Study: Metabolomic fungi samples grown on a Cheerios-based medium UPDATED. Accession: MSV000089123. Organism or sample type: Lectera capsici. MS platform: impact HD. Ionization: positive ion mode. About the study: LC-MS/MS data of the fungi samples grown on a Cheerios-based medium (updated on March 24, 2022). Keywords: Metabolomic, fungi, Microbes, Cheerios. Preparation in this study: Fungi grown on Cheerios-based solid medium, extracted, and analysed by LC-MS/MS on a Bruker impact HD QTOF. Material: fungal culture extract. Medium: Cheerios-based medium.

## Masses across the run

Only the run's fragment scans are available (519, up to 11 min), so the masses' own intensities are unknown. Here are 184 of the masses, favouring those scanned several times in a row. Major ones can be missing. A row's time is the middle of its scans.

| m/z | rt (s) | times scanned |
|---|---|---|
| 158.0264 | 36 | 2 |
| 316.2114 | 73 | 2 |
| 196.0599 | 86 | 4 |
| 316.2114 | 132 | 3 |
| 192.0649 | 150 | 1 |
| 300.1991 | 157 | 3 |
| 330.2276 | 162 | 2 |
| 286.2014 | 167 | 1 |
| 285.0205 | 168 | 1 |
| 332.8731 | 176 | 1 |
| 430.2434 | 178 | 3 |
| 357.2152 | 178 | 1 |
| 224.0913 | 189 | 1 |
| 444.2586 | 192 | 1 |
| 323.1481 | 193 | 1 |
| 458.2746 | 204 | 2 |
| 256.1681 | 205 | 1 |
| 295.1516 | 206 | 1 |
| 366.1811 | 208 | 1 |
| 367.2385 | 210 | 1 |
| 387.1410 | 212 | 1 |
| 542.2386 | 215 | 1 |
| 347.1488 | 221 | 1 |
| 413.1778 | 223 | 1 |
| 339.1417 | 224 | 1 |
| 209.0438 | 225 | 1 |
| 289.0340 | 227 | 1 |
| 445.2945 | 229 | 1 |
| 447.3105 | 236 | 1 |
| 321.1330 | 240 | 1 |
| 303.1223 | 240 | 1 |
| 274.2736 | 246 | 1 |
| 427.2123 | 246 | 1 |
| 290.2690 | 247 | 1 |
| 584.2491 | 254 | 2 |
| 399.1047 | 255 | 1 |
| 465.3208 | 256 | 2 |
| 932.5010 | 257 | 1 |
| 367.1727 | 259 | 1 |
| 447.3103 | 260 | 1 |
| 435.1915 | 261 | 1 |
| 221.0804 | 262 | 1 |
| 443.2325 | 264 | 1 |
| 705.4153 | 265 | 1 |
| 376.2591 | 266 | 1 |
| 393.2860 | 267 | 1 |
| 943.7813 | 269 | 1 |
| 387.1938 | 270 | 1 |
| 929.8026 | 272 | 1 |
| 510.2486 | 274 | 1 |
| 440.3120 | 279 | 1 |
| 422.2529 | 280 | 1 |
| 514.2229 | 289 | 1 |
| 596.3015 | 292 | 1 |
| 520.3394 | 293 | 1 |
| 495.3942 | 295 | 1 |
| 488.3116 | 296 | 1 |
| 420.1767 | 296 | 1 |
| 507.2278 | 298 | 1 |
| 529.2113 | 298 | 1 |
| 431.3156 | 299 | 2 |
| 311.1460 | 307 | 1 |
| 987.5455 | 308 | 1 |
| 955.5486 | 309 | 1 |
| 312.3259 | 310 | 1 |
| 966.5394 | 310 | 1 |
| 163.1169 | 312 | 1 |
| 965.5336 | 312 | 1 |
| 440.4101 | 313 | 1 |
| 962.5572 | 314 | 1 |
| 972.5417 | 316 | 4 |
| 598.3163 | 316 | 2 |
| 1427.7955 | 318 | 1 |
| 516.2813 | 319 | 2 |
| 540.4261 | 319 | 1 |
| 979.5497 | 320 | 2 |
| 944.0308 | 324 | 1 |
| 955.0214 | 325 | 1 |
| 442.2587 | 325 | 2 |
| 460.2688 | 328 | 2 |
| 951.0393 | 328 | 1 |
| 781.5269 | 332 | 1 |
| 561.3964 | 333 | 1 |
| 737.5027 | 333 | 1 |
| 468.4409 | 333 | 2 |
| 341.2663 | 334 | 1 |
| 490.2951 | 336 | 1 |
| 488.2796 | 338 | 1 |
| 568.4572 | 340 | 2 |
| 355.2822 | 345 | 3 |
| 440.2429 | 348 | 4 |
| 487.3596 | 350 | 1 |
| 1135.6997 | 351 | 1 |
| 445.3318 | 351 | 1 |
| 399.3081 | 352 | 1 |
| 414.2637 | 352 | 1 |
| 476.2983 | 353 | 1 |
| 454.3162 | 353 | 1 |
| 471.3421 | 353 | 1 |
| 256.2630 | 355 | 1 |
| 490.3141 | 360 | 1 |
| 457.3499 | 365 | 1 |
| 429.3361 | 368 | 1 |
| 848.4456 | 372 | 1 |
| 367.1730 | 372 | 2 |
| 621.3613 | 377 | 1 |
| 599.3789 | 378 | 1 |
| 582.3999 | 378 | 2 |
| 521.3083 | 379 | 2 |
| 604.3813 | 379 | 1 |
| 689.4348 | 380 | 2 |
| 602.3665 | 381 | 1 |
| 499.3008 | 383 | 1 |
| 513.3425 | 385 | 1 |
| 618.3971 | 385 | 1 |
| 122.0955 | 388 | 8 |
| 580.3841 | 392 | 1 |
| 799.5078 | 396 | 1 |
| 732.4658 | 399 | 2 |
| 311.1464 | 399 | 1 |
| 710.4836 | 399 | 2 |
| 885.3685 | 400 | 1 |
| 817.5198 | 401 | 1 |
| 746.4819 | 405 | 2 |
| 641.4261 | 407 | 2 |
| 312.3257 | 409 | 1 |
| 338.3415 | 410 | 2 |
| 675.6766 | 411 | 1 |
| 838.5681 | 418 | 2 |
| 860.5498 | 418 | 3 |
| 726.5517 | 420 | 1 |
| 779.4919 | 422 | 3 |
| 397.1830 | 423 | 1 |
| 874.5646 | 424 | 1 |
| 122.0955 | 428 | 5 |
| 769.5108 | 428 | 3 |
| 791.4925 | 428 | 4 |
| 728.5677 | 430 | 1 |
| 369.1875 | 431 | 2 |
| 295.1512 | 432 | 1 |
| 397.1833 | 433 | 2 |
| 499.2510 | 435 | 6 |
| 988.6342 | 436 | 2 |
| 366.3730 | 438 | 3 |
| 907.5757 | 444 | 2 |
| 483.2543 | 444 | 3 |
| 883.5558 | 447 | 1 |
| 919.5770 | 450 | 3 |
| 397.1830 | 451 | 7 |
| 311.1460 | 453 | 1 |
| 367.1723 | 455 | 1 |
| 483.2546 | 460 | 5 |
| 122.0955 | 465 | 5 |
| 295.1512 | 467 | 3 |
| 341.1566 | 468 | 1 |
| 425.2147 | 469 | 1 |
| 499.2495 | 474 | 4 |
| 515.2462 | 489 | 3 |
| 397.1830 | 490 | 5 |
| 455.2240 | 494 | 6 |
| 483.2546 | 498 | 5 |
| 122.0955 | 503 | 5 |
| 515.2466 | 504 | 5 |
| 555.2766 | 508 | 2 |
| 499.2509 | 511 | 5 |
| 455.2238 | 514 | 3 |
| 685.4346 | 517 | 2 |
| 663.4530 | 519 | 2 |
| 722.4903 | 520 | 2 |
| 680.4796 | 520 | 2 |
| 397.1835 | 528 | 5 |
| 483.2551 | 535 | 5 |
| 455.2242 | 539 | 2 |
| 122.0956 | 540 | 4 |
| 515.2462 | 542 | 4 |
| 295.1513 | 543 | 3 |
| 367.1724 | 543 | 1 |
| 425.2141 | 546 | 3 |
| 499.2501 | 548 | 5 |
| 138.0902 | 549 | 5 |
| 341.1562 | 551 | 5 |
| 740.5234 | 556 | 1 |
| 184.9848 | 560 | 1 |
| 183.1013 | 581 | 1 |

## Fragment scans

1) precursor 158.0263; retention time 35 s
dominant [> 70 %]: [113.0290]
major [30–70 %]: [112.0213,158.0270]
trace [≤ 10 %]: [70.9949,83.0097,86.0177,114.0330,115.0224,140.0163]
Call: [M+H]+ of C6H7NO2S, probably Cc1ncsc1CC(=O)O.
Structure candidates for C6H7NO2S [M+H]+, most likely first:
  Cc1ncsc1CC(=O)O 0.74
  something else 0.26
Annotated peaks:
  158.0270 C6H8NO2S+ precursor
  140.0163 C6H6NOS+
  112.0213 C5H6NS+
  70.9949 C3H3S+

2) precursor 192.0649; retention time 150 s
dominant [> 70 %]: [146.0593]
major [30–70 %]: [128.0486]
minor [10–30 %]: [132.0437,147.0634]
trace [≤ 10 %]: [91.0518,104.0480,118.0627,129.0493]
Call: Level 2: (2-oxo-2,3-dihydro-1H-indol-3-yl)acetic acid | C10H9NO3 | [M+H]+ | O=C(O)CC1C(O)=Nc2ccccc21 Alternative with the same formula: 2-oxo-1,2,3,4-tetrahydroquinoline-4-carboxylic acid (O=C1CC(C(=O)O)c2ccccc2N1). Belongs to Organoheterocyclic compounds / Indoles and derivatives.
Annotated peaks:
  146.0593 C9H8NO+
  132.0437 C8H6NO+
  128.0486 C9H6N+
  104.0480 C7H6N+

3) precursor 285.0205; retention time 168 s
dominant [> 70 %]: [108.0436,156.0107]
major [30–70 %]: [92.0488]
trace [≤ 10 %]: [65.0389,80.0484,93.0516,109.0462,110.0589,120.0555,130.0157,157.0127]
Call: Neutral formula C10H9ClN4O2S ([M+H]+); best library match Sulfachloropyridazine, SMILES Nc1ccc(S(=O)(=O)Nc2ccc(Cl)nn2)cc1. Belongs to Benzene and substituted derivatives.
Annotated peaks:
  156.0107 C6H6NO2S+ (piece *S(=O)(=O)c1ccc(N)cc1)
  130.0157 C4H5ClN3+ (piece *Nc1ccc(Cl)nn1)
  120.0555 C6H6N3+
  110.0589 C6H8NO+
  108.0436 C6H6NO+
  92.0488 C6H6N+ (piece *c1ccc(N)cc1)
  80.0484 C5H6N+
  65.0389 C5H5+

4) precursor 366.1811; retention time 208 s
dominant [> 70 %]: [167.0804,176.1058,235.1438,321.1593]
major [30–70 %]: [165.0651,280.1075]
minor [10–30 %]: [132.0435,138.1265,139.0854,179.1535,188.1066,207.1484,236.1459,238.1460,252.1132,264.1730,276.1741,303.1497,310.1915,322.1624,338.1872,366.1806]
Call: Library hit: Brevianamide A; C21H23N3O3; [M+H]+; CC1(C)C2CC34CCCN3C(=O)C2(CC12Nc1ccccc1C2=O)NC4=O. (Organoheterocyclic compounds / Azaspirodecane derivatives).
Annotated peaks:
  366.1806 C21H24N3O3+ precursor
  321.1593 C20H21N2O2+
  310.1915 C19H24N3O+
  303.1497 C20H19N2O+
  280.1075 C16H14N3O2+
  235.1438 C13H19N2O2+
  207.1484 C12H19N2O+
  188.1066 C12H14NO+
  179.1535 C11H19N2+
  176.1058 C11H14NO+
  167.0804 C8H11N2O2+
  165.0651 C8H9N2O2+
  139.0854 C7H11N2O+
  138.1265 C9H16N+
  132.0435 C8H6NO+

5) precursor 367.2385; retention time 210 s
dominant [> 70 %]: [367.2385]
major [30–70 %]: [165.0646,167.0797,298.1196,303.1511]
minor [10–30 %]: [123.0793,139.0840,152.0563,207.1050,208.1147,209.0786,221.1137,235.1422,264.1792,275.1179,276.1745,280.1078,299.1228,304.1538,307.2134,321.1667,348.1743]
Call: [M+H]+ of C23H30N2O2; a weak lead is Fumigaclavine C, C=CC(C)(C)c1[nH]c2cccc3c2c1CC1C3C(OC(C)=O)C(C)CN1C or something close to it.

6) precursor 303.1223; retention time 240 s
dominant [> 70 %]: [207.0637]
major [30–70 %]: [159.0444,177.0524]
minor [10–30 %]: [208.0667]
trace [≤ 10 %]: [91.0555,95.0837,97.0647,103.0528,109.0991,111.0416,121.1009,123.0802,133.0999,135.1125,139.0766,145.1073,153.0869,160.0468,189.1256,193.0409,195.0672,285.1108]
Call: [M+H-H2O]+ of C17H20O6, probably mycophenolic acid, COc1c(C)c2c(c(O)c1CC=C(C)CCC(=O)O)C(=O)OC2. Class: Isocoumarans.
Structure candidates for C17H20O6 [M+H-H2O]+, most likely first:
  mycophenolic acid, COc1c(C)c2c(c(O)c1CC=C(C)CCC(=O)O)C(=O)OC2 0.84
  COc1c(C)c2c(c(O)c1CC=C(C)CCC(=O)O)CC(=O)O2 0.03
  something else 0.13
Annotated peaks:
  285.1108 C17H17O4+
  207.0637 C11H11O4+ (piece *Cc1c(O)c2c(c(C)c1OC)COC2=O)
  177.0524 C10H9O3+
  121.1009 C9H13+
  103.0528 C8H7+
  97.0647 C6H9O+

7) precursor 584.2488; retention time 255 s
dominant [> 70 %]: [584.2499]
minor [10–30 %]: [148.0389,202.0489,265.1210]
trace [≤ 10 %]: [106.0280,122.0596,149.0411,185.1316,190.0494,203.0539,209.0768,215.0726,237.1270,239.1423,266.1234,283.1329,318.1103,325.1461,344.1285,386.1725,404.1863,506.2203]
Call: Level 2: Pyripyropene A | C31H37NO10 | [M+H]+ | CC(=O)OCC1(C)C(OC(C)=O)CCC2(C)C1CC(OC(C)=O)C1(C)Oc3cc(-c4cccnc4)oc(=O)c3C(O)C21. Compound class: Lipids and lipid-like molecules / Steroids and steroid derivatives.
Annotated peaks:
  584.2499 C31H38NO10+ precursor
  386.1725 C25H24NO3+
  344.1285 C22H18NO3+
  325.1461 C13H25O9+
  318.1103 C20H16NO3+
  283.1329 C18H19O3+
  265.1210 C18H17O2+
  239.1423 C17H19O+
  237.1270 C17H17O+
  202.0489 C11H8NO3+
  190.0494 C10H8NO3+
  185.1316 C14H17+
  148.0389 C8H6NO2+
  122.0596 C7H8NO+
  106.0280 C6H4NO+

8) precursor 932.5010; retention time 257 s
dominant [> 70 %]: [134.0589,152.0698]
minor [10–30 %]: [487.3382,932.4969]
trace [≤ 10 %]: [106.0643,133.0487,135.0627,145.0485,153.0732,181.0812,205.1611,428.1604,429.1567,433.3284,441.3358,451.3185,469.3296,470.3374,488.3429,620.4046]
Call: [M+H]+ of C49H73NO16; a weak lead is monodeglucosyl avenacin A-1, CNc1ccccc1C(=O)OC1CC2(C)C(O)CC3(C)C4(C)CCC5C(C)(CO)C(OC6OCC(O)C(O)C6OC6OC(CO)C(O)C(O)C6O)CCC5(C)C4CC4OC43C2CC1(C)C=O or something close to it. Class: Prenol lipids.
Structure candidates for C49H73NO16 [M+H]+, most likely first:
  monodeglucosyl avenacin A-1, CNc1ccccc1C(=O)OC1CC2(C)C(O)CC3(C)C4(C)CCC5C(C)(CO)C(OC6OCC(O)C(O)C6OC6OC(CO)C(O)C(O)C6O)CCC5(C)C4CC4OC43C2CC1(C)C=O 0.13
  CNc1ccccc1C(=O)OC1CC2(C)C(O)CC3(C)C4(C)CCC5C(C)(CO)C(OC6OCC(OC7OC(CO)C(O)C(O)C7O)C(O)C6O)CCC5(C)C4CC4OC43C2CC1(C)C=O 0.06
  CNc1ccccc1C(=O)OC1CC2(C)C(O)CC3(C)C4(C)CCC5C(C)(C)C(OC6OCC(O)C(O)C6OC6OC(CO)C(O)C(O)C6O)CCC5(C)C4CC4OC43C2(O)CC1(C)C=O (in silico) 0.05
  something else 0.76
Annotated peaks:
  932.4969 C49H74NO16+ precursor
  487.3382 C30H47O5+
  469.3296 C30H45O4+
  451.3185 C30H43O3+
  428.1604 C30H22NO2+
  152.0698 C8H10NO2+
  134.0589 C8H8NO+

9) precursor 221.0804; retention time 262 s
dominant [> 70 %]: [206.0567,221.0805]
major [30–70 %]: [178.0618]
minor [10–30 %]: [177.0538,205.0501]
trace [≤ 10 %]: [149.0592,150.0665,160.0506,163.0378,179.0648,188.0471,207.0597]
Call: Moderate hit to Eugenitin, COc1cc2oc(C)cc(=O)c2c(O)c1C; C12H12O4 as [M+H]+. The formula is firmer than the structure. (Benzopyrans).
Annotated peaks:
  221.0805 C12H13O4+ precursor
  206.0567 C11H10O4+•
  178.0618 C10H10O3+•
  177.0538 C10H9O3+
  149.0592 C9H9O2+

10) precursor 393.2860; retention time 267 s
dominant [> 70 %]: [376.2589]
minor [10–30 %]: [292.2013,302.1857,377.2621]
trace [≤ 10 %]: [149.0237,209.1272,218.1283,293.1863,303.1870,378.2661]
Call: [M+NH4]+ of C21H33N3O3; best candidate, uncertain: CC(C)(C)C(=O)Nc1cc(NC(=O)C(C)(C)C)cc(NC(=O)C(C)(C)C)c1. Class: Benzene and substituted derivatives.
Structure candidates for C21H33N3O3 [M+NH4]+, most likely first:
  CC(C)(C)C(=O)Nc1cc(NC(=O)C(C)(C)C)cc(NC(=O)C(C)(C)C)c1 0.67
  N-[3,5-bis(2-methylbutanoylamino)phenyl]-2-methylbutanamide, CCC(C)C(=O)Nc1cc(NC(=O)C(C)CC)cc(NC(=O)C(C)CC)c1 0.05
  something else 0.28
Annotated peaks:
  376.2589 C21H34N3O3+
  302.1857 C19H26O3+•
  292.2013 C16H26N3O2+
  209.1272 C11H17N2O2+

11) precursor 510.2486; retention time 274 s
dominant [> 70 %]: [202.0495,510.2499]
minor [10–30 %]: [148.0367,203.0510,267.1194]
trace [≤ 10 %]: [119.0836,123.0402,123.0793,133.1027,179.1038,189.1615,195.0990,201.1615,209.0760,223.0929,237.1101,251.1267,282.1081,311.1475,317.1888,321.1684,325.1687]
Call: [M+H]+ of C29H35NO7; best candidate, uncertain: Pyripyropene O, CC(=O)OCC1(C)C(OC(C)=O)CCC2(C)C3Cc4c(cc(-c5cccnc5)oc4=O)OC3(C)CCC12. Class: Steroids and steroid derivatives.
Structure candidates, most likely first:
  Pyripyropene O, CC(=O)OCC1(C)C(OC(C)=O)CCC2(C)C3Cc4c(cc(-c5cccnc5)oc4=O)OC3(C)CCC12 as [M+H]+ 0.55
  CC1(C)C(OC(=O)C2CC2)CCC2(C)C1CC(O)C1(C)Oc3cc(-c4cccnc4)oc(=O)c3C(O)C21 as [M+H]+ 0.08
  CC(C)C(=O)OCC1(C)C(O)CCC2(C)C1CC(O)C1(C)Oc3cc(-c4cccnc4)oc(=O)c3C(O)C21 as [M+H-H2O]+ 0.06
  CC(=O)OC1CCC2(C)C(CC(OC(C)=O)C3(C)Oc4cc(-c5cccnc5)oc(=O)c4CC23)C1(C)C as [M+H]+ (in silico) 0.03
  something else 0.28
Annotated peaks:
  510.2499 C29H36NO7+ precursor
  321.1684 C18H25O5+
  317.1888 C23H25O+
  311.1475 C16H23O6+
  267.1194 C14H19O5+
  251.1267 C14H19O4+
  202.0495 C11H8NO3+
  201.1615 C15H21+
  195.0990 C11H15O3+
  189.1615 C14H21+
  119.0836 C9H11+

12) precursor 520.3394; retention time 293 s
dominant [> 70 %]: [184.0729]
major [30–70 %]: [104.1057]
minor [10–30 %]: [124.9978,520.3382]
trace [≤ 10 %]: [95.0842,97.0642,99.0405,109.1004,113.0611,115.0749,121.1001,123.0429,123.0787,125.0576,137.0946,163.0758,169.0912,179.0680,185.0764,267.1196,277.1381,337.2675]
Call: [M+H]+ of LPC 18:2, C26H50NO7P (rule-based lipid annotation).
Annotated peaks:
  520.3382 C26H51NO7P+ precursor
  184.0729 C5H15NO4P+
  179.0680 C10H11O3+
  137.0946 C9H13O+
  115.0749 C6H11O2+
  104.1057 C5H14NO+
  97.0642 C6H9O+
  95.0842 C7H11+

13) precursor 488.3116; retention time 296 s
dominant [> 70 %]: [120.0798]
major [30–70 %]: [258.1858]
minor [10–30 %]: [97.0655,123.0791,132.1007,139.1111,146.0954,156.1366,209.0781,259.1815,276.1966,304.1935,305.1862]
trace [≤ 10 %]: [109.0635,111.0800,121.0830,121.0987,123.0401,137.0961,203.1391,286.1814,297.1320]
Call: [M+H]+ of C27H41N3O5; a weak lead is Beauveriolide III, CCCCC(C)C1CC(O)=NC(Cc2ccccc2)C(O)=NC(C)C(O)=NC(C(C)CC)C(=O)O1 or something close to it.
Structure candidates for C27H41N3O5 [M+H]+, most likely first:
  Beauveriolide III, CCCCC(C)C1CC(O)=NC(Cc2ccccc2)C(O)=NC(C)C(O)=NC(C(C)CC)C(=O)O1 0.23
  Beauverolide I, CCCCC(C)C1CC(=O)NC(Cc2ccccc2)C(=O)NC(C)C(=O)NC(CC(C)C)C(=O)O1 0.13
  something else 0.64
Annotated peaks:
  305.1862 C17H25N2O3+
  258.1858 C17H24NO+
  203.1391 C9H19N2O3+
  156.1366 C9H18NO+
  146.0954 C10H12N+
  139.1111 C9H15O+
  137.0961 C9H13O+
  132.1007 C6H14NO2+
  120.0798 C8H10N+
  111.0800 C7H11O+
  109.0635 C7H9O+
  97.0655 C6H9O+

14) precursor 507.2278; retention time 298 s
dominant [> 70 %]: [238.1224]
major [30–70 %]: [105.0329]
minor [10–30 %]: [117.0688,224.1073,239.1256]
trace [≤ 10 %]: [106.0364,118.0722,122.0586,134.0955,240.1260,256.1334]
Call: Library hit: Asperphenamate; C32H30N2O4; [M+H]+; O=C(NC(COC(=O)C(Cc1ccccc1)NC(=O)c1ccccc1)Cc1ccccc1)c1ccccc1. Compound class: Organic acids and derivatives > Carboxylic acids and derivatives.
Annotated peaks:
  256.1334 C16H18NO2+
  238.1224 C16H16NO+ (piece *CC(Cc1ccccc1)NC(=O)c1ccccc1)
  224.1073 C15H14NO+ (piece *C(Cc1ccccc1)NC(=O)c1ccccc1)
  134.0955 C9H12N+
  122.0586 C7H8NO+ (piece *NC(=O)c1ccccc1)
  117.0688 C9H9+
  105.0329 C7H5O+ benzoyl

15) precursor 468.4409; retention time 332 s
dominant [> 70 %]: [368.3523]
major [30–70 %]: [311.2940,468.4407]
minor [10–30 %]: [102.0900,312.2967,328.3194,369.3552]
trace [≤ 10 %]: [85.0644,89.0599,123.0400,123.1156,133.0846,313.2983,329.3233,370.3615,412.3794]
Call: [M+H]+ of C29H57NO3; a weak lead is CCCCCCCCCCCCCCCCCC(=O)OCCN1C(C)(C)CC(O)CC1(C)C or something close to it. Class: Fatty Acyls.
Annotated peaks:
  468.4407 C29H58NO3+ precursor
  368.3523 C23H46NO2+
  328.3194 C20H42NO2+
  311.2940 C20H39O2+
  123.1156 C9H15+
  102.0900 C5H12NO+

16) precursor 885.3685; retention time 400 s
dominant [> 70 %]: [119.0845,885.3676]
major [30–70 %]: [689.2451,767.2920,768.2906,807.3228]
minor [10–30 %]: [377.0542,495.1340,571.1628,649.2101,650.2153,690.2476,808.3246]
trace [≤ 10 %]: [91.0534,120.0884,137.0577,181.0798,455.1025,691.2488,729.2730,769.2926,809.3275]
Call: [M+H]+ of C53H58O8P2; best candidate, uncertain: CC(C)(c1ccccc1)c1ccc(OP2(=O)OCC3(CO2)COP(=O)(Oc2ccc(C(C)(C)c4ccccc4)cc2C(C)(C)c2ccccc2)OC3)c(C(C)(C)c2ccccc2)c1.
Structure candidates for C53H58O8P2 [M+H]+, most likely first:
  CC(C)(c1ccccc1)c1ccc(OP2(=O)OCC3(CO2)COP(=O)(Oc2ccc(C(C)(C)c4ccccc4)cc2C(C)(C)c2ccccc2)OC3)c(C(C)(C)c2ccccc2)c1 0.54
  something else 0.46
Annotated peaks:
  885.3676 C53H59O8P2+ precursor
  808.3246 C47H54O8P2+•
  767.2920 C51H44O5P+
  729.2730 C41H47O8P2+
  119.0845 C9H11+
  91.0534 C7H7+

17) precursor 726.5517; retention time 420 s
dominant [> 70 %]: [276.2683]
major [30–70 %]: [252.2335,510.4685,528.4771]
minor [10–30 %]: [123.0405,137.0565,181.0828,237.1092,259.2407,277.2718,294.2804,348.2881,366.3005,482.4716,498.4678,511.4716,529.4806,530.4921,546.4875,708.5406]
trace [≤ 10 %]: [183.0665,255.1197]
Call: Likely the lipid HexCer 35:3;O3 (C41H75NO9, [M+H]+).
Annotated peaks:
  708.5406 C41H74NO8+
  546.4875 C35H64NO3+
  530.4921 C35H64NO2+
  528.4771 C35H62NO2+
  498.4678 C34H60NO+
  482.4716 C34H60N+
  366.3005 C22H40NO3+
  348.2881 C22H38NO2+
  276.2683 C19H34N+
  259.2407 C19H31+
  255.1197 C13H19O5+

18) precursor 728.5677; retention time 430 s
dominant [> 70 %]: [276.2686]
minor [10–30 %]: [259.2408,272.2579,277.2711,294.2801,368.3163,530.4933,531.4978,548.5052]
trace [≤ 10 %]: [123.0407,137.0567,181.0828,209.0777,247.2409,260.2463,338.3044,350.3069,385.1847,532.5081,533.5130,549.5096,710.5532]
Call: [M+H]+ of HexCer 35:2;O3, C41H77NO9.
Annotated peaks:
  710.5532 C41H76NO8+
  532.5081 C35H66NO2+
  530.4933 C35H64NO2+
  368.3163 C22H42NO3+
  338.3044 C21H40NO2+
  276.2686 C19H34N+
  272.2579 C16H34NO2+
  259.2408 C19H31+
  247.2409 C18H31+

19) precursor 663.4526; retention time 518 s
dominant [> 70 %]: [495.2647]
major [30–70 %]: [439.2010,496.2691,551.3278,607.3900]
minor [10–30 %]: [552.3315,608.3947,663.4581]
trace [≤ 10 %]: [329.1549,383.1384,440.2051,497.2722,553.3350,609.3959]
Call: [M+H]+ of Tris(2,4-di-tert-butylphenyl)phosphate (C42H63O4P); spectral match. CC(C)(C)c1ccc(OP(=O)(Oc2ccc(C(C)(C)C)cc2C(C)(C)C)Oc2ccc(C(C)(C)C)cc2C(C)(C)C)c(C(C)(C)C)c1. Class: Organic acids and derivatives > Organic phosphoric acids and derivatives.
Annotated peaks:
  607.3900 C38H56O4P+
  551.3278 C34H48O4P+
  495.2647 C30H40O4P+
  439.2010 C26H32O4P+
  383.1384 C22H24O4P+

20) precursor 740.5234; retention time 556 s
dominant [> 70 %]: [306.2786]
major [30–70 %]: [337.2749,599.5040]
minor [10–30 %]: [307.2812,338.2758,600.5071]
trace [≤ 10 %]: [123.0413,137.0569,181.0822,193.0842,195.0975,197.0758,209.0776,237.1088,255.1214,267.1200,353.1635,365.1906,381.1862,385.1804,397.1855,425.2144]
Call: phosphatidylethanolamine; PE 36:4; C41H74NO8P; [M+H]+.
Annotated peaks:
  600.5071 C35H71NO4P+
  599.5040 C39H67O4+
  365.1906 C27H25O+
  337.2749 C24H35N+•
  306.2786 C20H36NO+
  267.1200 C14H19O5+
  255.1214 C13H19O5+
  193.0842 C11H13O3+

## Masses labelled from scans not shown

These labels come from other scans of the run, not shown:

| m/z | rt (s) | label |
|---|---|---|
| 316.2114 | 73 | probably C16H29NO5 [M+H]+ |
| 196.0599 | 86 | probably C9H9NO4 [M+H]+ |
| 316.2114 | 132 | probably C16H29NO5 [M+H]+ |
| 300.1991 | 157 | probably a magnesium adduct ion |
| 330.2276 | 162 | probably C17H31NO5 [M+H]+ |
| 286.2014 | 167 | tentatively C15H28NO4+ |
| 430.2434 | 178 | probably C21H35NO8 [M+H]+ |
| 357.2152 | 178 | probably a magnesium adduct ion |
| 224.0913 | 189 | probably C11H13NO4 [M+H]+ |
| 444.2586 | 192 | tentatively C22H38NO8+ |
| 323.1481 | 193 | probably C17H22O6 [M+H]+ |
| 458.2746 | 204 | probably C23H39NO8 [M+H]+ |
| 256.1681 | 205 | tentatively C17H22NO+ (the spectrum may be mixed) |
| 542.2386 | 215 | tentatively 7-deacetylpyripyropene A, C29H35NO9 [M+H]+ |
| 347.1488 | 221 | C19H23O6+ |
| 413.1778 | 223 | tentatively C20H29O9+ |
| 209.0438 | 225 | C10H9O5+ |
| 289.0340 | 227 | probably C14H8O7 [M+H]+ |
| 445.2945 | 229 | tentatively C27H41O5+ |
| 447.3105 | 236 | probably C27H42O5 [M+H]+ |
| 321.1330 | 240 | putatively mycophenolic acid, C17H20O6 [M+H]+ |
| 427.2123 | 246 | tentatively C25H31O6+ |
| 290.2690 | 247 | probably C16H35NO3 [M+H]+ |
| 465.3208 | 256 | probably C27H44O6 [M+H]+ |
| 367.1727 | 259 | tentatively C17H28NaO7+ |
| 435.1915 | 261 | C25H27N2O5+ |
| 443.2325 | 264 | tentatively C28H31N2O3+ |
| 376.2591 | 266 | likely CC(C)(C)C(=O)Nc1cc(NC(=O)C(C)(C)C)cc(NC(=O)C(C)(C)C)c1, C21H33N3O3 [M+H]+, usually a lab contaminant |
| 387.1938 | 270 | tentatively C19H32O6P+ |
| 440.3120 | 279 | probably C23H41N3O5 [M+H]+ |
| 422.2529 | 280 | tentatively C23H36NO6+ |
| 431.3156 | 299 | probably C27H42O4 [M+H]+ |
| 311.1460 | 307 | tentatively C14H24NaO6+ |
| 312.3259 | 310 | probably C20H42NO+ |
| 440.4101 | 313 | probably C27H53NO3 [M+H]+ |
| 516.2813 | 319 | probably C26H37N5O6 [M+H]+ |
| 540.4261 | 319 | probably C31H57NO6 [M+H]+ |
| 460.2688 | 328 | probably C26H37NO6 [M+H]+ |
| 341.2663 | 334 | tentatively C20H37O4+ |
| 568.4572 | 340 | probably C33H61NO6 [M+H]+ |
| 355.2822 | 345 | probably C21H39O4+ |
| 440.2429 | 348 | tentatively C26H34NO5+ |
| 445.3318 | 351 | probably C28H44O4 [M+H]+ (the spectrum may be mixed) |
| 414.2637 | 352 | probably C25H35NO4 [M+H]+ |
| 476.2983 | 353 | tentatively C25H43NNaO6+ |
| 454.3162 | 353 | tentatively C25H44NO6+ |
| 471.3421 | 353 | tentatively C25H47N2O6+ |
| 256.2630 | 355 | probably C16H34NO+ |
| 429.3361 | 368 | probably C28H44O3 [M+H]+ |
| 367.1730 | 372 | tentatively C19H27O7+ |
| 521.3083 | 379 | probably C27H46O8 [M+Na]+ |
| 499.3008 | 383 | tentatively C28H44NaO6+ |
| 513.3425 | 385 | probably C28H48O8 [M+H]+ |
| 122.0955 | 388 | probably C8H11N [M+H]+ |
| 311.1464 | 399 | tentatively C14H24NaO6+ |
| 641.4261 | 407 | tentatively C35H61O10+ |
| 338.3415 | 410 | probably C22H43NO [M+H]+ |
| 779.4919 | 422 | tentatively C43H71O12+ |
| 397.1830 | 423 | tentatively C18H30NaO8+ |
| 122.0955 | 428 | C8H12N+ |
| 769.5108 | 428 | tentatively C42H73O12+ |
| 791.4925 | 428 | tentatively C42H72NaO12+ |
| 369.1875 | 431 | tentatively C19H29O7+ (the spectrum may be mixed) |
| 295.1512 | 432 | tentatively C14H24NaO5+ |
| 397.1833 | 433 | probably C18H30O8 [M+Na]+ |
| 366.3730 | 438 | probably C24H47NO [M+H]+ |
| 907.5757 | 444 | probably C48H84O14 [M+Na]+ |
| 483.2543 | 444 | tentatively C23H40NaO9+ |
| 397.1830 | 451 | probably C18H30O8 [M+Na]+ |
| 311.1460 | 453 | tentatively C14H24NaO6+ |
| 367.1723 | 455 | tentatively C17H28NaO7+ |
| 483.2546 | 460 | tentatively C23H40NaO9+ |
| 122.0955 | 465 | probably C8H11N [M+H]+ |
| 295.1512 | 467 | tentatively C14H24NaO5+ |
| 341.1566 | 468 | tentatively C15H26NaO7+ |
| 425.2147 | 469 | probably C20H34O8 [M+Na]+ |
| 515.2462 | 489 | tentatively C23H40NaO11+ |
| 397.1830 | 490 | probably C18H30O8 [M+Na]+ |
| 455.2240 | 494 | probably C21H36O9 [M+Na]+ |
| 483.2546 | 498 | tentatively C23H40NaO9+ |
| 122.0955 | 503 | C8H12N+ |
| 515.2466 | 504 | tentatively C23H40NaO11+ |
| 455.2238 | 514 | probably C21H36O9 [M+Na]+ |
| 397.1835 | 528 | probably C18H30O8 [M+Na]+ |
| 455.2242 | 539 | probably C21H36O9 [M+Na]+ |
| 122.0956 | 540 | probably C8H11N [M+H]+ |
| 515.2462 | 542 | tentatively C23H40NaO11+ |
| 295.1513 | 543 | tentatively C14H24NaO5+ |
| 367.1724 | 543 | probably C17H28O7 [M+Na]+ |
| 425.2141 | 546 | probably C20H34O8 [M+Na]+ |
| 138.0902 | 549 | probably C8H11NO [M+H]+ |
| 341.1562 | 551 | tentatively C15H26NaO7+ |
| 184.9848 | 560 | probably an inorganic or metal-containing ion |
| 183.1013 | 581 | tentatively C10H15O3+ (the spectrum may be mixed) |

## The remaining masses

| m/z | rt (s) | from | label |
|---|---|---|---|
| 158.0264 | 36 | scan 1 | likely Cc1ncsc1CC(=O)O, C6H7NO2S [M+H]+ |
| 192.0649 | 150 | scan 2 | putatively (2-oxo-2,3-dihydro-1H-indol-3-yl)acetic acid or an isomer, C10H9NO3 [M+H]+ |
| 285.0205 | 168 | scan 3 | putatively Sulfachloropyridazine, C10H9ClN4O2S [M+H]+, often an added standard |
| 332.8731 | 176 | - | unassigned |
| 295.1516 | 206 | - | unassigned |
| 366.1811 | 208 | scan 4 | putatively Brevianamide A, C21H23N3O3 [M+H]+ |
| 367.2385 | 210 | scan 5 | tentatively Fumigaclavine C or an isomer, C23H30N2O2 [M+H]+ |
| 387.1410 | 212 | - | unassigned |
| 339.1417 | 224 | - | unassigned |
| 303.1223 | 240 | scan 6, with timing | probably [M+H-H2O]+ of the molecule that gives 321.1330 (putatively mycophenolic acid) |
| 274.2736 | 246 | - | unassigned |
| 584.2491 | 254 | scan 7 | putatively Pyripyropene A, C31H37NO10 [M+H]+ |
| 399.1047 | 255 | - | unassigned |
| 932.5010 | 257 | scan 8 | tentatively monodeglucosyl avenacin A-1 or an isomer, C49H73NO16 [M+H]+ |
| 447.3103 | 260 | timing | probably [M+H-H2O]+ of the molecule that gives 465.3208 (C27H44O6) |
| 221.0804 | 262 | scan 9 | tentatively Eugenitin or an isomer, C12H12O4 [M+H]+ |
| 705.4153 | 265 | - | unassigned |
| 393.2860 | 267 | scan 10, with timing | probably [M+NH4]+ of the molecule that gives 376.2591 (C21H33N3O3), usually a lab contaminant |
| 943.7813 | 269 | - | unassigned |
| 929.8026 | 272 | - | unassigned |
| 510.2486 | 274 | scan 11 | tentatively Pyripyropene O, C29H35NO7 [M+H]+ |
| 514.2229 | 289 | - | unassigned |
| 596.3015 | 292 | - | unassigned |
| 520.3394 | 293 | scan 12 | LPC 18:2, C26H50NO7P [M+H]+ |
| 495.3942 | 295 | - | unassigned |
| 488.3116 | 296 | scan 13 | tentatively Beauveriolide III or an isomer, C27H41N3O5 [M+H]+ |
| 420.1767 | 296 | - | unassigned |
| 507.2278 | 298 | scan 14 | putatively Asperphenamate, C32H30N2O4 [M+H]+ |
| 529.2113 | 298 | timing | probably [M+Na]+ of the molecule that gives 507.2278 (putatively Asperphenamate) |
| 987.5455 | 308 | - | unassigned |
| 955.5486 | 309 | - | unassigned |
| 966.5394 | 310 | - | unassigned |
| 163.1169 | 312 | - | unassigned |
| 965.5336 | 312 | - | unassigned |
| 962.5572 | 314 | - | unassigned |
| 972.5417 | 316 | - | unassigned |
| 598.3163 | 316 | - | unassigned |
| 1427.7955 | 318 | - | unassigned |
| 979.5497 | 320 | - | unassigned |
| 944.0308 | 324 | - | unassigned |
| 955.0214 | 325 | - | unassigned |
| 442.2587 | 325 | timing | probably [M+H-H2O]+ of the molecule that gives 460.2688 (C26H37NO6) |
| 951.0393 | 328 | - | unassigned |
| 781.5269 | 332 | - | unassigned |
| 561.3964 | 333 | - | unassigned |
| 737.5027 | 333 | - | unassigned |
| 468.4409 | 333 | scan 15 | tentatively CCCCCCCCCCCCCCCCCC(=O)OCCN1C(C)(C)CC(O)CC1(C)C or an isomer, C29H57NO3 [M+H]+, usually a lab contaminant |
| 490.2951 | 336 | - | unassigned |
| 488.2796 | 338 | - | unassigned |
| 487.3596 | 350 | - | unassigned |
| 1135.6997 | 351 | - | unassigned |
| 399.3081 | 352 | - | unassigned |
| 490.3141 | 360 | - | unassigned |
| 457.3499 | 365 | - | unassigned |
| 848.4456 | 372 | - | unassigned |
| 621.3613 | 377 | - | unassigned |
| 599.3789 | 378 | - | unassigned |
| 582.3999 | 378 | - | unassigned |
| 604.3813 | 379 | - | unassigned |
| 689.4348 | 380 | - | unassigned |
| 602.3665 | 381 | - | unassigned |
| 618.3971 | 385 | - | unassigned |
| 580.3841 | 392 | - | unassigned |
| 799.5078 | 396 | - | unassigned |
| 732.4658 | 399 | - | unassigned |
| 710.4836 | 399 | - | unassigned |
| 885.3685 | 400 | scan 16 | tentatively CC(C)(c1ccccc1)c1ccc(OP2(=O)OCC3(CO2)COP(=O)(Oc2ccc(C(C)(C)c4ccccc4)cc2C(C)(C)c2ccccc2)OC3)c(C(C)(C)c2ccccc2)c1, C53H58O8P2 [M+H]+, usually a lab contaminant |
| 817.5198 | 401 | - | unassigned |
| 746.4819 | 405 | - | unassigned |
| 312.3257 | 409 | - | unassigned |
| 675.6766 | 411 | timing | probably [2M+H]+ of the molecule that gives 338.3415 (C22H43NO) |
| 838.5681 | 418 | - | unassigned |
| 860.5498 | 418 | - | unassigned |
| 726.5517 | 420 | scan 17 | likely HexCer 35:3;O3, C41H75NO9 [M+H]+ |
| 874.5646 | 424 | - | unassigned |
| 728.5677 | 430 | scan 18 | HexCer 35:2;O3, C41H77NO9 [M+H]+ |
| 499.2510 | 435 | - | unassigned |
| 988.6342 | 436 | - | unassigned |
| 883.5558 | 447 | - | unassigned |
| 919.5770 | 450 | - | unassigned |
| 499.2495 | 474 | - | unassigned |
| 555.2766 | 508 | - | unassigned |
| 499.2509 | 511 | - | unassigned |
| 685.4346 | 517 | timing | probably [M+Na]+ of the molecule that gives 663.4530 (putatively Tris(2,4-di-tert-butylphenyl)phosphate), usually a lab contaminant |
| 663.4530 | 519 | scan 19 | putatively Tris(2,4-di-tert-butylphenyl)phosphate, C42H63O4P [M+H]+, usually a lab contaminant |
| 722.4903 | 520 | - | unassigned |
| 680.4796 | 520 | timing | probably [M+NH4]+ of the molecule that gives 663.4530 (putatively Tris(2,4-di-tert-butylphenyl)phosphate), usually a lab contaminant |
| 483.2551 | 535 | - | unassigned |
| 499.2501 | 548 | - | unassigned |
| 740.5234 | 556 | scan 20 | PE 36:4, C41H74NO8P [M+H]+ |

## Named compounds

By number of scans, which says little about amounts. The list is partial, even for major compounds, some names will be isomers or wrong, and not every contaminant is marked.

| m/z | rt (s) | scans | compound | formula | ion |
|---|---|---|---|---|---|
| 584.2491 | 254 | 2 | putatively Pyripyropene A | C31H37NO10 | [M+H]+ |
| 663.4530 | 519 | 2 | putatively Tris(2,4-di-tert-butylphenyl)phosphate, usually a lab contaminant | C42H63O4P | [M+H]+ |
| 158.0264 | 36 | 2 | likely Cc1ncsc1CC(=O)O | C6H7NO2S | [M+H]+ |
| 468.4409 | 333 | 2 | tentatively CCCCCCCCCCCCCCCCCC(=O)OCCN1C(C)(C)CC(O)CC1(C)C or an isomer, usually a lab contaminant | C29H57NO3 | [M+H]+ |
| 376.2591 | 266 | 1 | likely CC(C)(C)C(=O)Nc1cc(NC(=O)C(C)(C)C)cc(NC(=O)C(C)(C)C)c1, usually a lab contaminant | C21H33N3O3 | [M+H]+ |
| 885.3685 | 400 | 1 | tentatively CC(C)(c1ccccc1)c1ccc(OP2(=O)OCC3(CO2)COP(=O)(Oc2ccc(C(C)(C)c4ccccc4)cc2C(C)(C)c2ccccc2)OC3)c(C(C)(C)c2ccccc2)c1, usually a lab contaminant | C53H58O8P2 | [M+H]+ |
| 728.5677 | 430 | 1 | HexCer 35:2;O3 | C41H77NO9 | [M+H]+ |
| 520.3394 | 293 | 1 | LPC 18:2 | C26H50NO7P | [M+H]+ |
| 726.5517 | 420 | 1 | likely HexCer 35:3;O3 | C41H75NO9 | [M+H]+ |
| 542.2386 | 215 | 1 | tentatively 7-deacetylpyripyropene A | C29H35NO9 | [M+H]+ |
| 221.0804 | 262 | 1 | tentatively Eugenitin or an isomer | C12H12O4 | [M+H]+ |
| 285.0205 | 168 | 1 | putatively Sulfachloropyridazine, often an added standard | C10H9ClN4O2S | [M+H]+ |
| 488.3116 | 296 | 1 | tentatively Beauveriolide III or an isomer | C27H41N3O5 | [M+H]+ |
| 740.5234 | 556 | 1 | PE 36:4 | C41H74NO8P | [M+H]+ |
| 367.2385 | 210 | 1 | tentatively Fumigaclavine C or an isomer | C23H30N2O2 | [M+H]+ |
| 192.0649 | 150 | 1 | putatively (2-oxo-2,3-dihydro-1H-indol-3-yl)acetic acid or an isomer | C10H9NO3 | [M+H]+ |
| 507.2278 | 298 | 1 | putatively Asperphenamate | C32H30N2O4 | [M+H]+ |
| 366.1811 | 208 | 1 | putatively Brevianamide A | C21H23N3O3 | [M+H]+ |
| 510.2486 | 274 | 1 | tentatively Pyripyropene O | C29H35NO7 | [M+H]+ |
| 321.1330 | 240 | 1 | putatively mycophenolic acid | C17H20O6 | [M+H]+ |
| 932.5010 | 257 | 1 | tentatively monodeglucosyl avenacin A-1 or an isomer | C49H73NO16 | [M+H]+ |